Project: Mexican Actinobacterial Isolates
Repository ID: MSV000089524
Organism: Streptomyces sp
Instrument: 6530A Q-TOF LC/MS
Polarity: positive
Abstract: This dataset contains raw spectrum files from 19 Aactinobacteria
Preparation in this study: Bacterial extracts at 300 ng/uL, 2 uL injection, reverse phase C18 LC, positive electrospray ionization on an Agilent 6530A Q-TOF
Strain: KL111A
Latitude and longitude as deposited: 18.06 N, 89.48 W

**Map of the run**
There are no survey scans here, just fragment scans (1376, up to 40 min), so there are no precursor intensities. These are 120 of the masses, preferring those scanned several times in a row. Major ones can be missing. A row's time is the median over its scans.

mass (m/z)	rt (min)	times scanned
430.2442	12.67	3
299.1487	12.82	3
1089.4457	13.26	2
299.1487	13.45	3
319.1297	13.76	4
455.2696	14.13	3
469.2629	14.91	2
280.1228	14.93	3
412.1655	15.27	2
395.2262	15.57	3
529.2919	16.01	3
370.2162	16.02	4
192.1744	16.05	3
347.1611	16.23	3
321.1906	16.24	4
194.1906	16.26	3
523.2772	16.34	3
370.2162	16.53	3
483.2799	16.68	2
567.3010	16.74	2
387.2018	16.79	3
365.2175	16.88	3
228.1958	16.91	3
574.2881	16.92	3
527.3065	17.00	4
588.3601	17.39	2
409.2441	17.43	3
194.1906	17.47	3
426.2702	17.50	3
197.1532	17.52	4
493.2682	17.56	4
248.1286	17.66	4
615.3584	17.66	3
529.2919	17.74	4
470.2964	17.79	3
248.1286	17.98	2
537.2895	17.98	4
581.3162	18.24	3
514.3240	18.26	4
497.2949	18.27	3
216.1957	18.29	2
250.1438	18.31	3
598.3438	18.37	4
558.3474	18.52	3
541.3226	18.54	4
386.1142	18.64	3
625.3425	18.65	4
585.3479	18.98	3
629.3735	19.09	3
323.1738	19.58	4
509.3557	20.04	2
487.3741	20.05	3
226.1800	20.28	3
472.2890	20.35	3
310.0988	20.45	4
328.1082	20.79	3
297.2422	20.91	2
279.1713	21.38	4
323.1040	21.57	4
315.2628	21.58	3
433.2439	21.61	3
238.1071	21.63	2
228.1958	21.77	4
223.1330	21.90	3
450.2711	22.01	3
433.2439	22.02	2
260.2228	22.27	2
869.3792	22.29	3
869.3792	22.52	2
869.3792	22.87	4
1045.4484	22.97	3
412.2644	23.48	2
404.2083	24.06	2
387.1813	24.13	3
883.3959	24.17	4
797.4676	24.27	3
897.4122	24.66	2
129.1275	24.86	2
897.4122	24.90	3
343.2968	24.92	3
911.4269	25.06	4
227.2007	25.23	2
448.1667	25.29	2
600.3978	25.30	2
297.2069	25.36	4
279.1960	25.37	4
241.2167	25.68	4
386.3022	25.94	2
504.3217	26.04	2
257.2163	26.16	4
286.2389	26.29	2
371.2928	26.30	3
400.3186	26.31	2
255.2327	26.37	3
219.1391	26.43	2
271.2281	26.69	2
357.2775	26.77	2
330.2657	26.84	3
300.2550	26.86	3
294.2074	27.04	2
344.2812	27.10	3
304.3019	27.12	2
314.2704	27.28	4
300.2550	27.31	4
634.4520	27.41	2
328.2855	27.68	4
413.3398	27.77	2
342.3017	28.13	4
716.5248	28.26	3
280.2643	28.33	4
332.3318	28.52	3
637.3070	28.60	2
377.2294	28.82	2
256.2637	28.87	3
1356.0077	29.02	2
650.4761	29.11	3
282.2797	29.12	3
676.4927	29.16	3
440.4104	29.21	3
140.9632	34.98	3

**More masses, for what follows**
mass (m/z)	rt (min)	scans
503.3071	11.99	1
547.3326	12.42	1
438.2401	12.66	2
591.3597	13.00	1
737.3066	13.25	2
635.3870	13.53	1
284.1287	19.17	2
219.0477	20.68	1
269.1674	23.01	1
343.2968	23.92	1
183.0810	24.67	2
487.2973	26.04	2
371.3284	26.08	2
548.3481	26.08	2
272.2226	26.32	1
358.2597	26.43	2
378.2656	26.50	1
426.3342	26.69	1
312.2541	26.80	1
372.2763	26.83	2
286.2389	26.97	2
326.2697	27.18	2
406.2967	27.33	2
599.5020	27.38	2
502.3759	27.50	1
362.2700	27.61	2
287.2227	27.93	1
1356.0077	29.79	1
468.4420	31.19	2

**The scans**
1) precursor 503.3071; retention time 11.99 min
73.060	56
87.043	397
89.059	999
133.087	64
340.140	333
undecaethylene glycol, OCCOCCOCCOCCOCCOCCOCCOCCOCCOCCOCCO; C22H46O12, [M+H]+. No standard was run. Confidence 0.90. Likely class: Organooxygen compounds.
Peaks:
- 87.043 C4H7O2+
- 89.059 C4H9O2+ (*CCOCCO)
- 133.087 C6H13O3+ (*CCOCCOCCO)
Candidates for C22H46O12 [M+H]+, with the chance of each:
- 0.90 undecaethylene glycol, OCCOCCOCCOCCOCCOCCOCCOCCOCCOCCOCCO
- 0.10 something else

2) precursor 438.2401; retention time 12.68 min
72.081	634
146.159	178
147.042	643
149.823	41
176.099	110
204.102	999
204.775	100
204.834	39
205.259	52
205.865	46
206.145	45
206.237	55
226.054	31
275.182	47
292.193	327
Likely Dicoumaroyl Spermidine, O=C(C=Cc1ccc(O)cc1)NCCCCNCCCNC(=O)C=Cc1ccc(O)cc1 (C25H31N3O4, [M+H]+). Confidence 0.77.
Peaks:
- 72.081 C4H10N+
- 204.102 C12H14NO2+ (*CCCNC(=O)C=Cc1ccc(O)cc1)
Candidates for C25H31N3O4 [M+H]+, with the chance of each:
- 0.77 Dicoumaroyl Spermidine, O=C(C=Cc1ccc(O)cc1)NCCCCNCCCNC(=O)C=Cc1ccc(O)cc1
- 0.23 something else

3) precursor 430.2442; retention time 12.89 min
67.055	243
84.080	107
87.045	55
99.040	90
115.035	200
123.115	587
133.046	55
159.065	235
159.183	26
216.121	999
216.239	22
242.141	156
Likely COC(=O)CCC(=O)OCCN1C(C)(C)CC(OC(=O)CCC(=O)OC)CC1(C)C (C21H35NO8, [M+H]+). Confidence 0.75.
Peaks:
- 67.055 C5H7+
- 84.080 C5H10N+ tetrahydropyridinium (piperidine type)
- 87.045 C4H7O2+ (*CCC(=O)OC)
- 123.115 C9H15+
- 159.065 C7H11O4+ (*CCOC(=O)CCC(=O)OC)
- 216.121 C10H18NO4+
Candidates for C21H35NO8 [M+H]+, with the chance of each:
- 0.75 COC(=O)CCC(=O)OCCN1C(C)(C)CC(OC(=O)CCC(=O)OC)CC1(C)C
- 0.25 something else

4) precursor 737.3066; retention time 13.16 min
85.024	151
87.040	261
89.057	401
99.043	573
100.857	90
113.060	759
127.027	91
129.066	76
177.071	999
[M+H]+ of C29H52O21; probably COC1C(CO)OC(OCC2OC(OC3C(CO)OC(C)C(O)C3O)C(O)C(O)C2OC2OC(CO)C(OC)C(O)C2OCCO)C(O)C1O or a near isomer. Confidence 0.70.
Peaks:
- 99.043 C5H7O2+
- 113.060 C6H9O2+
- 177.071 C14H9+

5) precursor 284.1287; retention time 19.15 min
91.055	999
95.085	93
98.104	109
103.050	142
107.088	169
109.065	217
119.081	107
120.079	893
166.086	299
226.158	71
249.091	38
Likely O=C(Cc1ccccc1)NC(Cc1ccccc1)C(=O)O (C17H17NO3, [M+H]+). Confidence 0.88. Likely class: Carboxylic acids and derivatives.
Peaks:
- 91.055 C7H7+ benzyl/tropylium
- 95.085 C7H11+
- 109.065 C7H9O+
- 120.079 C8H10N+ phenylalanine immonium
- 166.086 C9H12NO2+ (*NC(Cc1ccccc1)C(=O)O)
Candidates for C17H17NO3 [M+H]+, with the chance of each:
- 0.88 O=C(Cc1ccccc1)NC(Cc1ccccc1)C(=O)O
- 0.12 something else

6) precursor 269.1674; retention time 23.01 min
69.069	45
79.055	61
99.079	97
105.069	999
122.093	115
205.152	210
Tentatively 1,3-Diphenethylurea, O=C(NCCc1ccccc1)NCCc1ccccc1 or a related isomer (C17H20N2O, [M+H]+). Confidence 0.55. Likely class: Benzene and substituted derivatives.
Peaks:
- 69.069 C5H9+
- 79.055 C6H7+
- 99.079 C6H11O+
- 105.069 C8H9+
Candidates for C17H20N2O [M+H]+, with the chance of each:
- 0.27 1,3-Diphenethylurea, O=C(NCCc1ccccc1)NCCc1ccccc1
- 0.73 something else

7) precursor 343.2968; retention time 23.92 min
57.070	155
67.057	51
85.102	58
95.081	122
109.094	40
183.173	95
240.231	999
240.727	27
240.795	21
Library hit: Lauramidopropyl betaine; C19H38N2O3; [M+H]+; CCCCCCCCCCCC(=O)NCCC[N+](C)(C)CC(=O)[O-]. Chain isomers are possible. Belongs to Organic acids and derivatives > Carboxylic acids and derivatives.
Peaks:
- 57.070 C4H9+
- 85.102 C6H13+
- 183.173 C12H23O+
- 240.231 C15H30NO+

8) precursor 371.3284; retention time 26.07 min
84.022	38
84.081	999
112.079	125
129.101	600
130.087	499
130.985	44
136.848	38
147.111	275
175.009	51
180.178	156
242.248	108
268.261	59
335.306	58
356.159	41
Level 2: C21H42N2O3 | [M+H]+ | CCCCCCCCCCCCCCC(=O)NC(CCCCN)C(=O)O Chain, branch and double-bond positions are not determined.
Peaks:
- 84.081 C5H10N+
- 129.101 C6H13N2O+
- 130.087 C6H12NO2+
- 147.111 C6H15N2O2+
- 242.248 C15H32NO+
- 268.261 C17H34NO+
- 335.306 C21H39N2O+

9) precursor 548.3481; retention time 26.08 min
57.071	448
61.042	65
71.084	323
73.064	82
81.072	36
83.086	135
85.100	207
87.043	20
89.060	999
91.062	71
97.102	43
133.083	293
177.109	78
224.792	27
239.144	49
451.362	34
Tentatively CCCCCCCCCCCCOCCOCCOCCOCCOCCOCCOS(=O)(=O)O or a related isomer (C24H50O10S, [M+NH4]+). Confidence 0.55. Likely class: Organic sulfuric acids and derivatives.
Peaks:
- 57.071 C4H9+
- 71.084 C5H11+
- 73.064 C4H9O+
- 83.086 C6H11+
- 85.100 C6H13+
- 89.060 C4H9O2+
- 97.102 C7H13+

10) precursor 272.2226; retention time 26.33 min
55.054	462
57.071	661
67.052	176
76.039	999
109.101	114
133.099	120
Tentatively Gly-C13:0, CCCCCCCCCCCCC(=O)NCC(=O)O or a related isomer (C15H29NO3, [M+H]+). Confidence 0.63. Likely class: Carboxylic acids and derivatives.
Peaks:
- 55.054 C4H7+
- 57.071 C4H9+
- 76.039 C2H6NO2+
- 109.101 C8H13+
Candidates for C15H29NO3 [M+H]+, with the chance of each:
- 0.49 Gly-C13:0, CCCCCCCCCCCCC(=O)NCC(=O)O
- 0.51 something else

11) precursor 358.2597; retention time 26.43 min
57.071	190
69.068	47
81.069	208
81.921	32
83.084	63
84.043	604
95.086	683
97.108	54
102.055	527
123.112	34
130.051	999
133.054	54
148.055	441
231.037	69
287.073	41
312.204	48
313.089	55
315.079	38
[M+H]+ of C19H35NO5; probably 2-(tetradecanoylamino)pentanedioic acid, CCCCCCCCCCCCCC(=O)NC(CCC(=O)O)C(=O)O or a near isomer. Confidence 0.82. Likely class: Carboxylic acids and derivatives.
Peaks:
- 57.071 C4H9+
- 69.068 C5H9+
- 81.069 C6H9+
- 83.084 C6H11+
- 84.043 C4H6NO+
- 95.086 C7H11+
- 102.055 C4H8NO2+
- 130.051 C5H8NO3+

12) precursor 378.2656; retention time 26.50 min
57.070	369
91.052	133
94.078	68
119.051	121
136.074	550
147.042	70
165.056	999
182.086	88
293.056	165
Tentative: Tyr-C13:0 (C22H35NO4, [M+H]+), CCCCCCCCCCCCC(=O)NC(Cc1ccc(O)cc1)C(=O)O, or a close isomer. Branching and double-bond position are not determined by this spectrum. Compound class: Carboxylic acids and derivatives.
Peaks:
- 57.070 C4H9+
- 91.052 C7H7+
- 119.051 C8H7O+
- 136.074 C8H10NO+

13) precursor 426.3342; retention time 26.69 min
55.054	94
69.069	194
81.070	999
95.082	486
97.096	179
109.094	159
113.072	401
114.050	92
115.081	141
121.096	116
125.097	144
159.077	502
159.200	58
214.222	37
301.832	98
Tentatively the lipid FA 17:1 amide of citrulline (C23H43N3O4, [M+H]+). Confidence 0.66.
Peaks:
- 55.054 C4H7+
- 69.069 C5H9+
- 81.070 C6H9+
- 113.072 C5H9N2O+
- 121.096 C4H13N2O2+
- 125.097 C8H13O+
- 159.077 C6H11N2O3+

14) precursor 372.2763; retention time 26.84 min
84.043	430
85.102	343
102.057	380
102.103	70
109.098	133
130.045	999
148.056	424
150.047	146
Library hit: CCCCCCCCCCCCCCC(=O)NC(CCC(=O)O)C(=O)O; C20H37NO5; [M+H]+. Chain isomers are possible.
Peaks:
- 84.043 C4H6NO+
- 85.102 C6H13+

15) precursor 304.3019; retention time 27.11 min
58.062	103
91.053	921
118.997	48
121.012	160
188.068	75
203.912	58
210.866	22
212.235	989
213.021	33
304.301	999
Benzododecinium, CCCCCCCCCCCC[N+](C)(C)Cc1ccccc1 or a close isomer (C21H38N, [M]+). Confidence 0.93. Likely class: Benzene and substituted derivatives.
Peaks:
- 91.053 C7H7+
- 212.235 C14H30N+
- 304.301 precursor

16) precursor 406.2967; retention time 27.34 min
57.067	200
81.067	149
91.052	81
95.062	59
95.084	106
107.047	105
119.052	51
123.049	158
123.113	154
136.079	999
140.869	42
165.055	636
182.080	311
Neutral formula C24H39NO4 ([M+H]+); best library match Tyr-C15:0, SMILES CCCCCCCCCCCCCCC(=O)NC(Cc1ccc(O)cc1)C(=O)O. Branching and double-bond position are not determined by this spectrum. (Carboxylic acids and derivatives).
Peaks:
- 91.052 C7H7+
- 95.084 C7H11+
- 165.055 C9H9O3+
- 182.080 C9H12NO3+

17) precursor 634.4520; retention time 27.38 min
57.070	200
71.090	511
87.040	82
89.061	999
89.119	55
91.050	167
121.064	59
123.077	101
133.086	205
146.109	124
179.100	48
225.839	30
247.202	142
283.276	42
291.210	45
Likely Nonoxynol-9, CCCCCCCCCc1ccc(OCCOCCOCCOCCOCCOCCOCCOCCOCCO)cc1 (C33H60O10, [M+NH4]+). Confidence 0.71.
Peaks:
- 57.070 C4H9+ (*CCCC)
- 89.061 C4H9O2+ (*CCOCCO)
- 121.064 C8H9O+
- 133.086 C6H13O3+ (*CCOCCOCCO)
- 291.210 C22H27+
Candidates for C33H60O10 [M+NH4]+, with the chance of each:
- 0.71 Nonoxynol-9, CCCCCCCCCc1ccc(OCCOCCOCCOCCOCCOCCOCCOCCOCCO)cc1
- 0.29 something else

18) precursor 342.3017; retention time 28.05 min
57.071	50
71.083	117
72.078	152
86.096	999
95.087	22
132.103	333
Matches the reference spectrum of Leu-C14:0. Formula C20H39NO3, ion [M+H]+, structure N(C(=O)CCCCCCCCCCCCC)C(CC(C)C)C(=O)O. Branching and double-bond position are not determined by this spectrum.
Peaks:
- 57.071 C4H9+
- 86.096 C5H12N+
- 95.087 C7H11+
- 132.103 C6H14NO2+

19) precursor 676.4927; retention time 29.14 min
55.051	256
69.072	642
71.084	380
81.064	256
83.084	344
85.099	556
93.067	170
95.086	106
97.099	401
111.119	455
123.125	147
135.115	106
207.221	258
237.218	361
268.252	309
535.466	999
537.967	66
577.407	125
phosphatidylethanolamine; PE 31:1; C36H70NO8P; [M+H]+.
Peaks:
- 71.084 C5H11+
- 83.084 C6H11+
- 95.086 C7H11+
- 97.099 C7H13+
- 135.115 C10H15+
- 237.218 C16H29O+

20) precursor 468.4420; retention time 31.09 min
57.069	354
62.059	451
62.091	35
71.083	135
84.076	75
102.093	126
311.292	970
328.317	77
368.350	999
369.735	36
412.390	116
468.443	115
Tentatively CCCCCCCCCCCCCCCCCC(=O)OCCN1C(C)(C)CC(O)CC1(C)C or a related isomer (C29H57NO3, [M+H]+). Confidence 0.52. Likely class: Fatty Acyls.
Peaks:
- 57.069 C4H9+
- 62.059 C2H8NO+
- 102.093 C5H12NO+
- 311.292 C20H39O2+
- 328.317 C20H42NO2+
- 368.350 C23H46NO2+
- 468.443 precursor
Candidates for C29H57NO3 [M+H]+, with the chance of each:
- 0.41 CCCCCCCCCCCCCCCCCC(=O)OCCN1C(C)(C)CC(O)CC1(C)C
- 0.59 something else

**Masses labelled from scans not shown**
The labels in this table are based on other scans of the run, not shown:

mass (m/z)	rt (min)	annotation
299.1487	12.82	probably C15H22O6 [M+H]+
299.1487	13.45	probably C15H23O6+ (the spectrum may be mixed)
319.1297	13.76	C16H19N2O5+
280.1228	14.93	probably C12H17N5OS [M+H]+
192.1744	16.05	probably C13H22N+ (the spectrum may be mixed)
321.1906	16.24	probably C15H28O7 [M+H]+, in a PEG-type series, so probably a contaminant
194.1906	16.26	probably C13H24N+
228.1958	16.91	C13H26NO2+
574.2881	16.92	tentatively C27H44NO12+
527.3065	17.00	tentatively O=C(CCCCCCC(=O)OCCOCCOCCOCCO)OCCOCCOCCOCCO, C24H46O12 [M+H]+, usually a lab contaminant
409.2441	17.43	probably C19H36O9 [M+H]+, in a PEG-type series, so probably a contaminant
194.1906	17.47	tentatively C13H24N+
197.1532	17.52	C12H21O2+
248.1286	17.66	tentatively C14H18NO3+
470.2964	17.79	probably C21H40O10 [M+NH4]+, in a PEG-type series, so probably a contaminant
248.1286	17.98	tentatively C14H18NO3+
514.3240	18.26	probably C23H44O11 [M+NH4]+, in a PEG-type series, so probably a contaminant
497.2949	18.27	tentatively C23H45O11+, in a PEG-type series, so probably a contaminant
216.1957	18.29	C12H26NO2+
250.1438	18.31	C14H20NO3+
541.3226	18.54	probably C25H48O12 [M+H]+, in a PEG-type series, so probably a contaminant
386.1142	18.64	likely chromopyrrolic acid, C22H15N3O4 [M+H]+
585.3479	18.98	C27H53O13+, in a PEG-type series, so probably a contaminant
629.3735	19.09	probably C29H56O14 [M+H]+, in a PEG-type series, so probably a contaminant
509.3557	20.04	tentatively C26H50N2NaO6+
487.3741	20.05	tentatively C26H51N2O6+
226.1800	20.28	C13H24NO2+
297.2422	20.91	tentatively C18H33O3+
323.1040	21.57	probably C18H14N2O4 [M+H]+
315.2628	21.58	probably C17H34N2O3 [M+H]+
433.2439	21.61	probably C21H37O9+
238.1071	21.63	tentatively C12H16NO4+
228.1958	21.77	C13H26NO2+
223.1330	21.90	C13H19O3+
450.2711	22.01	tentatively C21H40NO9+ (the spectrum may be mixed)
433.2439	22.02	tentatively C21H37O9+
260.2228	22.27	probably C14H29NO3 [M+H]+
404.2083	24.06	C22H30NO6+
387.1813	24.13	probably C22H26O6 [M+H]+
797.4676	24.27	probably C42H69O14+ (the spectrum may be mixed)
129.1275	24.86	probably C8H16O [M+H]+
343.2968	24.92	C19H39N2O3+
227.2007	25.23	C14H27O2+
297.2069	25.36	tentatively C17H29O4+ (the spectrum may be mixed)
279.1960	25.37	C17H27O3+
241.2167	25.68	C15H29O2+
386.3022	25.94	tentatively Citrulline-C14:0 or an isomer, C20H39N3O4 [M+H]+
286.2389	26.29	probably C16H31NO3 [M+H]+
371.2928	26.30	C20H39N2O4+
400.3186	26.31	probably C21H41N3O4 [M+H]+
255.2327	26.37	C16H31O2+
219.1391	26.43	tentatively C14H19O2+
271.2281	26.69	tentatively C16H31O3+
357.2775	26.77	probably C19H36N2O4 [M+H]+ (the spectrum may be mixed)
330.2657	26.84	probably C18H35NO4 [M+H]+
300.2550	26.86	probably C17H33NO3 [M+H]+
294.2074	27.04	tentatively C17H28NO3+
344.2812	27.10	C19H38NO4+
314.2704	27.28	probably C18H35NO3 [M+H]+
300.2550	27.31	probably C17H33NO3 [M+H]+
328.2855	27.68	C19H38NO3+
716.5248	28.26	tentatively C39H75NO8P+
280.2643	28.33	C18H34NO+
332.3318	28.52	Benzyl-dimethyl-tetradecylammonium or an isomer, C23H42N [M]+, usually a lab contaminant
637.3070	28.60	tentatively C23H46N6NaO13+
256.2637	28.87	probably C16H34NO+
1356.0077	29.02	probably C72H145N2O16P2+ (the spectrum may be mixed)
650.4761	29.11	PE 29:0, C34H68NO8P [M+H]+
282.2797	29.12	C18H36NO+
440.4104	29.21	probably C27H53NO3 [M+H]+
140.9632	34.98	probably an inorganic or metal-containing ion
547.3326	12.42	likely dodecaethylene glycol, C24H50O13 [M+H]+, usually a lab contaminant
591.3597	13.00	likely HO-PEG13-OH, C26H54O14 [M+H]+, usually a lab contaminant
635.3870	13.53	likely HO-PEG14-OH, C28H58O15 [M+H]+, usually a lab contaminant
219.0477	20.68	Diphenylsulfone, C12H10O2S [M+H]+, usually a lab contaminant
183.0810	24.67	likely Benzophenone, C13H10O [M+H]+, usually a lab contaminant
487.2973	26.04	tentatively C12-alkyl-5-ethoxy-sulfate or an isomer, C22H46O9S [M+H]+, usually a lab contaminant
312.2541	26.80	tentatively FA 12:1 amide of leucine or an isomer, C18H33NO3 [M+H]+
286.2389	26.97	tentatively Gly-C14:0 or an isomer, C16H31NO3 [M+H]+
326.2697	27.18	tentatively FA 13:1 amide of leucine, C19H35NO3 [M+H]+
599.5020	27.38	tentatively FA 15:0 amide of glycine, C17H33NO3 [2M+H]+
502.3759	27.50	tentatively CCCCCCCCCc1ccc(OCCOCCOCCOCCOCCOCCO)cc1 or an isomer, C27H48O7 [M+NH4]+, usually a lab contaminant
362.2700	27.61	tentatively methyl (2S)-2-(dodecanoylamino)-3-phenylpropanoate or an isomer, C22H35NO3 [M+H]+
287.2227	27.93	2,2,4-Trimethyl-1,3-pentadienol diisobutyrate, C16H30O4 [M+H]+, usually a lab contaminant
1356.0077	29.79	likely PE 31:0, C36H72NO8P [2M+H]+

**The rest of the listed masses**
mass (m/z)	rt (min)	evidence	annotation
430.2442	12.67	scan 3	likely COC(=O)CCC(=O)OCCN1C(C)(C)CC(OC(=O)CCC(=O)OC)CC1(C)C, C21H35NO8 [M+H]+, usually a lab contaminant
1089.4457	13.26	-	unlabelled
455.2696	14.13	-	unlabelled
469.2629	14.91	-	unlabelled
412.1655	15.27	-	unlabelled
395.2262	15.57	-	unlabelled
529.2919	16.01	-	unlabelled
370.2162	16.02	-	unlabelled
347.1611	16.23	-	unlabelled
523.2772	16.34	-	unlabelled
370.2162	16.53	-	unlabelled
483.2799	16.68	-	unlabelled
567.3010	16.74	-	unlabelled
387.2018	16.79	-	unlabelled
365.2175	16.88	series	probably an ethoxylated polymer, in a series 44.026 Da apart in neutral mass
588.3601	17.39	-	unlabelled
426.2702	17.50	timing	probably [M+NH4]+ of the molecule that gives 409.2441 (C19H36O9), in a PEG-type series, so probably a contaminant
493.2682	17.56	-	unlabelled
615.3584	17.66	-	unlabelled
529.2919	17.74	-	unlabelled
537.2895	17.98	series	probably an ethoxylated polymer, in a series 44.026 Da apart in neutral mass
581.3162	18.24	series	probably an ethoxylated polymer, in a series 44.026 Da apart in neutral mass
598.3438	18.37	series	probably an ethoxylated polymer, in a series 44.026 Da apart in neutral mass
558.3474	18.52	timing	probably [M+NH4]+ of the molecule that gives 541.3226 (C25H48O12), in a PEG-type series, so probably a contaminant
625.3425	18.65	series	probably an ethoxylated polymer, in a series 44.026 Da apart in neutral mass
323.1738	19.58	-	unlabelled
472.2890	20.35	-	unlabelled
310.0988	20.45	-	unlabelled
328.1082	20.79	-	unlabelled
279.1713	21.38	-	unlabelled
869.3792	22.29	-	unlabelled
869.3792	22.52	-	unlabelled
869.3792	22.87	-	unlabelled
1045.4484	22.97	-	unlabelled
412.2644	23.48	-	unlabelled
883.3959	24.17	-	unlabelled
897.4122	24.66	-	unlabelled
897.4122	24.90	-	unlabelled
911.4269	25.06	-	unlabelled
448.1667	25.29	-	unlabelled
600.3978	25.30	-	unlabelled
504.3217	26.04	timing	probably [M+NH4]+ of the molecule that gives 487.2973 (tentatively C12-alkyl-5-ethoxy-sulfate or an isomer), usually a lab contaminant
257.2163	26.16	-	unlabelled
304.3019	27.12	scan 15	Benzododecinium or an isomer, C21H38N [M]+, usually a lab contaminant
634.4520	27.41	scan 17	likely Nonoxynol-9, C33H60O10 [M+NH4]+, usually a lab contaminant
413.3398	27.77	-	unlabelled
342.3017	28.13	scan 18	putatively Leu-C14:0 or an isomer, C20H39NO3 [M+H]+
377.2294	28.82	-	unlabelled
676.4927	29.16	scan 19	PE 31:1, C36H70NO8P [M+H]+
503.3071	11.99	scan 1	undecaethylene glycol, C22H46O12 [M+H]+, usually a lab contaminant
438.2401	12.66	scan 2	likely Dicoumaroyl Spermidine, C25H31N3O4 [M+H]+
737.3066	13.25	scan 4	likely COC1C(CO)OC(OCC2OC(OC3C(CO)OC(C)C(O)C3O)C(O)C(O)C2OC2OC(CO)C(OC)C(O)C2OCCO)C(O)C1O or an isomer, C29H52O21 [M+H]+
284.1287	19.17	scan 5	likely O=C(Cc1ccccc1)NC(Cc1ccccc1)C(=O)O, C17H17NO3 [M+H]+
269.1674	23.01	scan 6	tentatively 1,3-Diphenethylurea or an isomer, C17H20N2O [M+H]+
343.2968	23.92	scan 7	putatively Lauramidopropyl betaine or an isomer, C19H38N2O3 [M+H]+, usually a lab contaminant
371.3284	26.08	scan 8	putatively CCCCCCCCCCCCCCC(=O)NC(CCCCN)C(=O)O or an isomer, C21H42N2O3 [M+H]+
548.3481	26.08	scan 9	tentatively CCCCCCCCCCCCOCCOCCOCCOCCOCCOCCOS(=O)(=O)O or an isomer, C24H50O10S [M+NH4]+, usually a lab contaminant
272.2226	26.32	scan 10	tentatively Gly-C13:0 or an isomer, C15H29NO3 [M+H]+
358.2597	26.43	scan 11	likely 2-(tetradecanoylamino)pentanedioic acid or an isomer, C19H35NO5 [M+H]+
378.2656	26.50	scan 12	tentatively Tyr-C13:0 or an isomer, C22H35NO4 [M+H]+
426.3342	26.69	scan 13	tentatively FA 17:1 amide of citrulline, C23H43N3O4 [M+H]+
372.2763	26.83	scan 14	putatively CCCCCCCCCCCCCCC(=O)NC(CCC(=O)O)C(=O)O or an isomer, C20H37NO5 [M+H]+
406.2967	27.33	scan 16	putatively Tyr-C15:0 or an isomer, C24H39NO4 [M+H]+
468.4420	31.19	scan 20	tentatively CCCCCCCCCCCCCCCCCC(=O)OCCN1C(C)(C)CC(O)CC1(C)C or an isomer, C29H57NO3 [M+H]+, usually a lab contaminant

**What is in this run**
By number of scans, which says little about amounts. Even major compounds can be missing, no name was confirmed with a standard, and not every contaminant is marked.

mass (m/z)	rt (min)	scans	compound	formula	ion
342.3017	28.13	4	putatively Leu-C14:0 or an isomer	C20H39NO3	[M+H]+
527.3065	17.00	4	tentatively O=C(CCCCCCC(=O)OCCOCCOCCOCCO)OCCOCCOCCOCCO, usually a lab contaminant	C24H46O12	[M+H]+
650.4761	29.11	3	PE 29:0	C34H68NO8P	[M+H]+
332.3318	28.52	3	Benzyl-dimethyl-tetradecylammonium or an isomer, usually a lab contaminant	C23H42N	[M]+
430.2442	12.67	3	likely COC(=O)CCC(=O)OCCN1C(C)(C)CC(OC(=O)CCC(=O)OC)CC1(C)C, usually a lab contaminant	C21H35NO8	[M+H]+
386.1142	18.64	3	likely chromopyrrolic acid	C22H15N3O4	[M+H]+
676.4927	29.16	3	PE 31:1	C36H70NO8P	[M+H]+
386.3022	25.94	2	tentatively Citrulline-C14:0 or an isomer	C20H39N3O4	[M+H]+
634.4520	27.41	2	likely Nonoxynol-9, usually a lab contaminant	C33H60O10	[M+NH4]+
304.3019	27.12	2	Benzododecinium or an isomer, usually a lab contaminant	C21H38N	[M]+
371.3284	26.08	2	putatively CCCCCCCCCCCCCCC(=O)NC(CCCCN)C(=O)O or an isomer	C21H42N2O3	[M+H]+
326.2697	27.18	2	tentatively FA 13:1 amide of leucine	C19H35NO3	[M+H]+
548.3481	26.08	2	tentatively CCCCCCCCCCCCOCCOCCOCCOCCOCCOCCOS(=O)(=O)O or an isomer, usually a lab contaminant	C24H50O10S	[M+NH4]+
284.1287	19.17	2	likely O=C(Cc1ccccc1)NC(Cc1ccccc1)C(=O)O	C17H17NO3	[M+H]+
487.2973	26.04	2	tentatively C12-alkyl-5-ethoxy-sulfate or an isomer, usually a lab contaminant	C22H46O9S	[M+H]+
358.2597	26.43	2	likely 2-(tetradecanoylamino)pentanedioic acid or an isomer	C19H35NO5	[M+H]+
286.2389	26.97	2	tentatively Gly-C14:0 or an isomer	C16H31NO3	[M+H]+
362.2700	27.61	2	tentatively methyl (2S)-2-(dodecanoylamino)-3-phenylpropanoate or an isomer	C22H35NO3	[M+H]+
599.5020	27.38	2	tentatively FA 15:0 amide of glycine	C17H33NO3	[2M+H]+
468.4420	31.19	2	tentatively CCCCCCCCCCCCCCCCCC(=O)OCCN1C(C)(C)CC(O)CC1(C)C or an isomer, usually a lab contaminant	C29H57NO3	[M+H]+
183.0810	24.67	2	likely Benzophenone, usually a lab contaminant	C13H10O	[M+H]+
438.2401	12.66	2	likely Dicoumaroyl Spermidine	C25H31N3O4	[M+H]+
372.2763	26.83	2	putatively CCCCCCCCCCCCCCC(=O)NC(CCC(=O)O)C(=O)O or an isomer	C20H37NO5	[M+H]+
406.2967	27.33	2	putatively Tyr-C15:0 or an isomer	C24H39NO4	[M+H]+
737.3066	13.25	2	likely COC1C(CO)OC(OCC2OC(OC3C(CO)OC(C)C(O)C3O)C(O)C(O)C2OC2OC(CO)C(OC)C(O)C2OCCO)C(O)C1O or an isomer	C29H52O21	[M+H]+
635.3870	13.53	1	likely HO-PEG14-OH, usually a lab contaminant	C28H58O15	[M+H]+
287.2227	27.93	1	2,2,4-Trimethyl-1,3-pentadienol diisobutyrate, usually a lab contaminant	C16H30O4	[M+H]+
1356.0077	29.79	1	likely PE 31:0	C36H72NO8P	[2M+H]+
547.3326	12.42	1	likely dodecaethylene glycol, usually a lab contaminant	C24H50O13	[M+H]+
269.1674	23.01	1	tentatively 1,3-Diphenethylurea or an isomer	C17H20N2O	[M+H]+
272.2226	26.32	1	tentatively Gly-C13:0 or an isomer	C15H29NO3	[M+H]+
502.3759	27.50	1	tentatively CCCCCCCCCc1ccc(OCCOCCOCCOCCOCCOCCO)cc1 or an isomer, usually a lab contaminant	C27H48O7	[M+NH4]+
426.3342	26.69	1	tentatively FA 17:1 amide of citrulline	C23H43N3O4	[M+H]+
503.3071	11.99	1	undecaethylene glycol, usually a lab contaminant	C22H46O12	[M+H]+
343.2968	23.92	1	putatively Lauramidopropyl betaine or an isomer, usually a lab contaminant	C19H38N2O3	[M+H]+
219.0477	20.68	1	Diphenylsulfone, usually a lab contaminant	C12H10O2S	[M+H]+
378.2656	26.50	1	tentatively Tyr-C13:0 or an isomer	C22H35NO4	[M+H]+
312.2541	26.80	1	tentatively FA 12:1 amide of leucine or an isomer	C18H33NO3	[M+H]+
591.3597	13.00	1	likely HO-PEG13-OH, usually a lab contaminant	C26H54O14	[M+H]+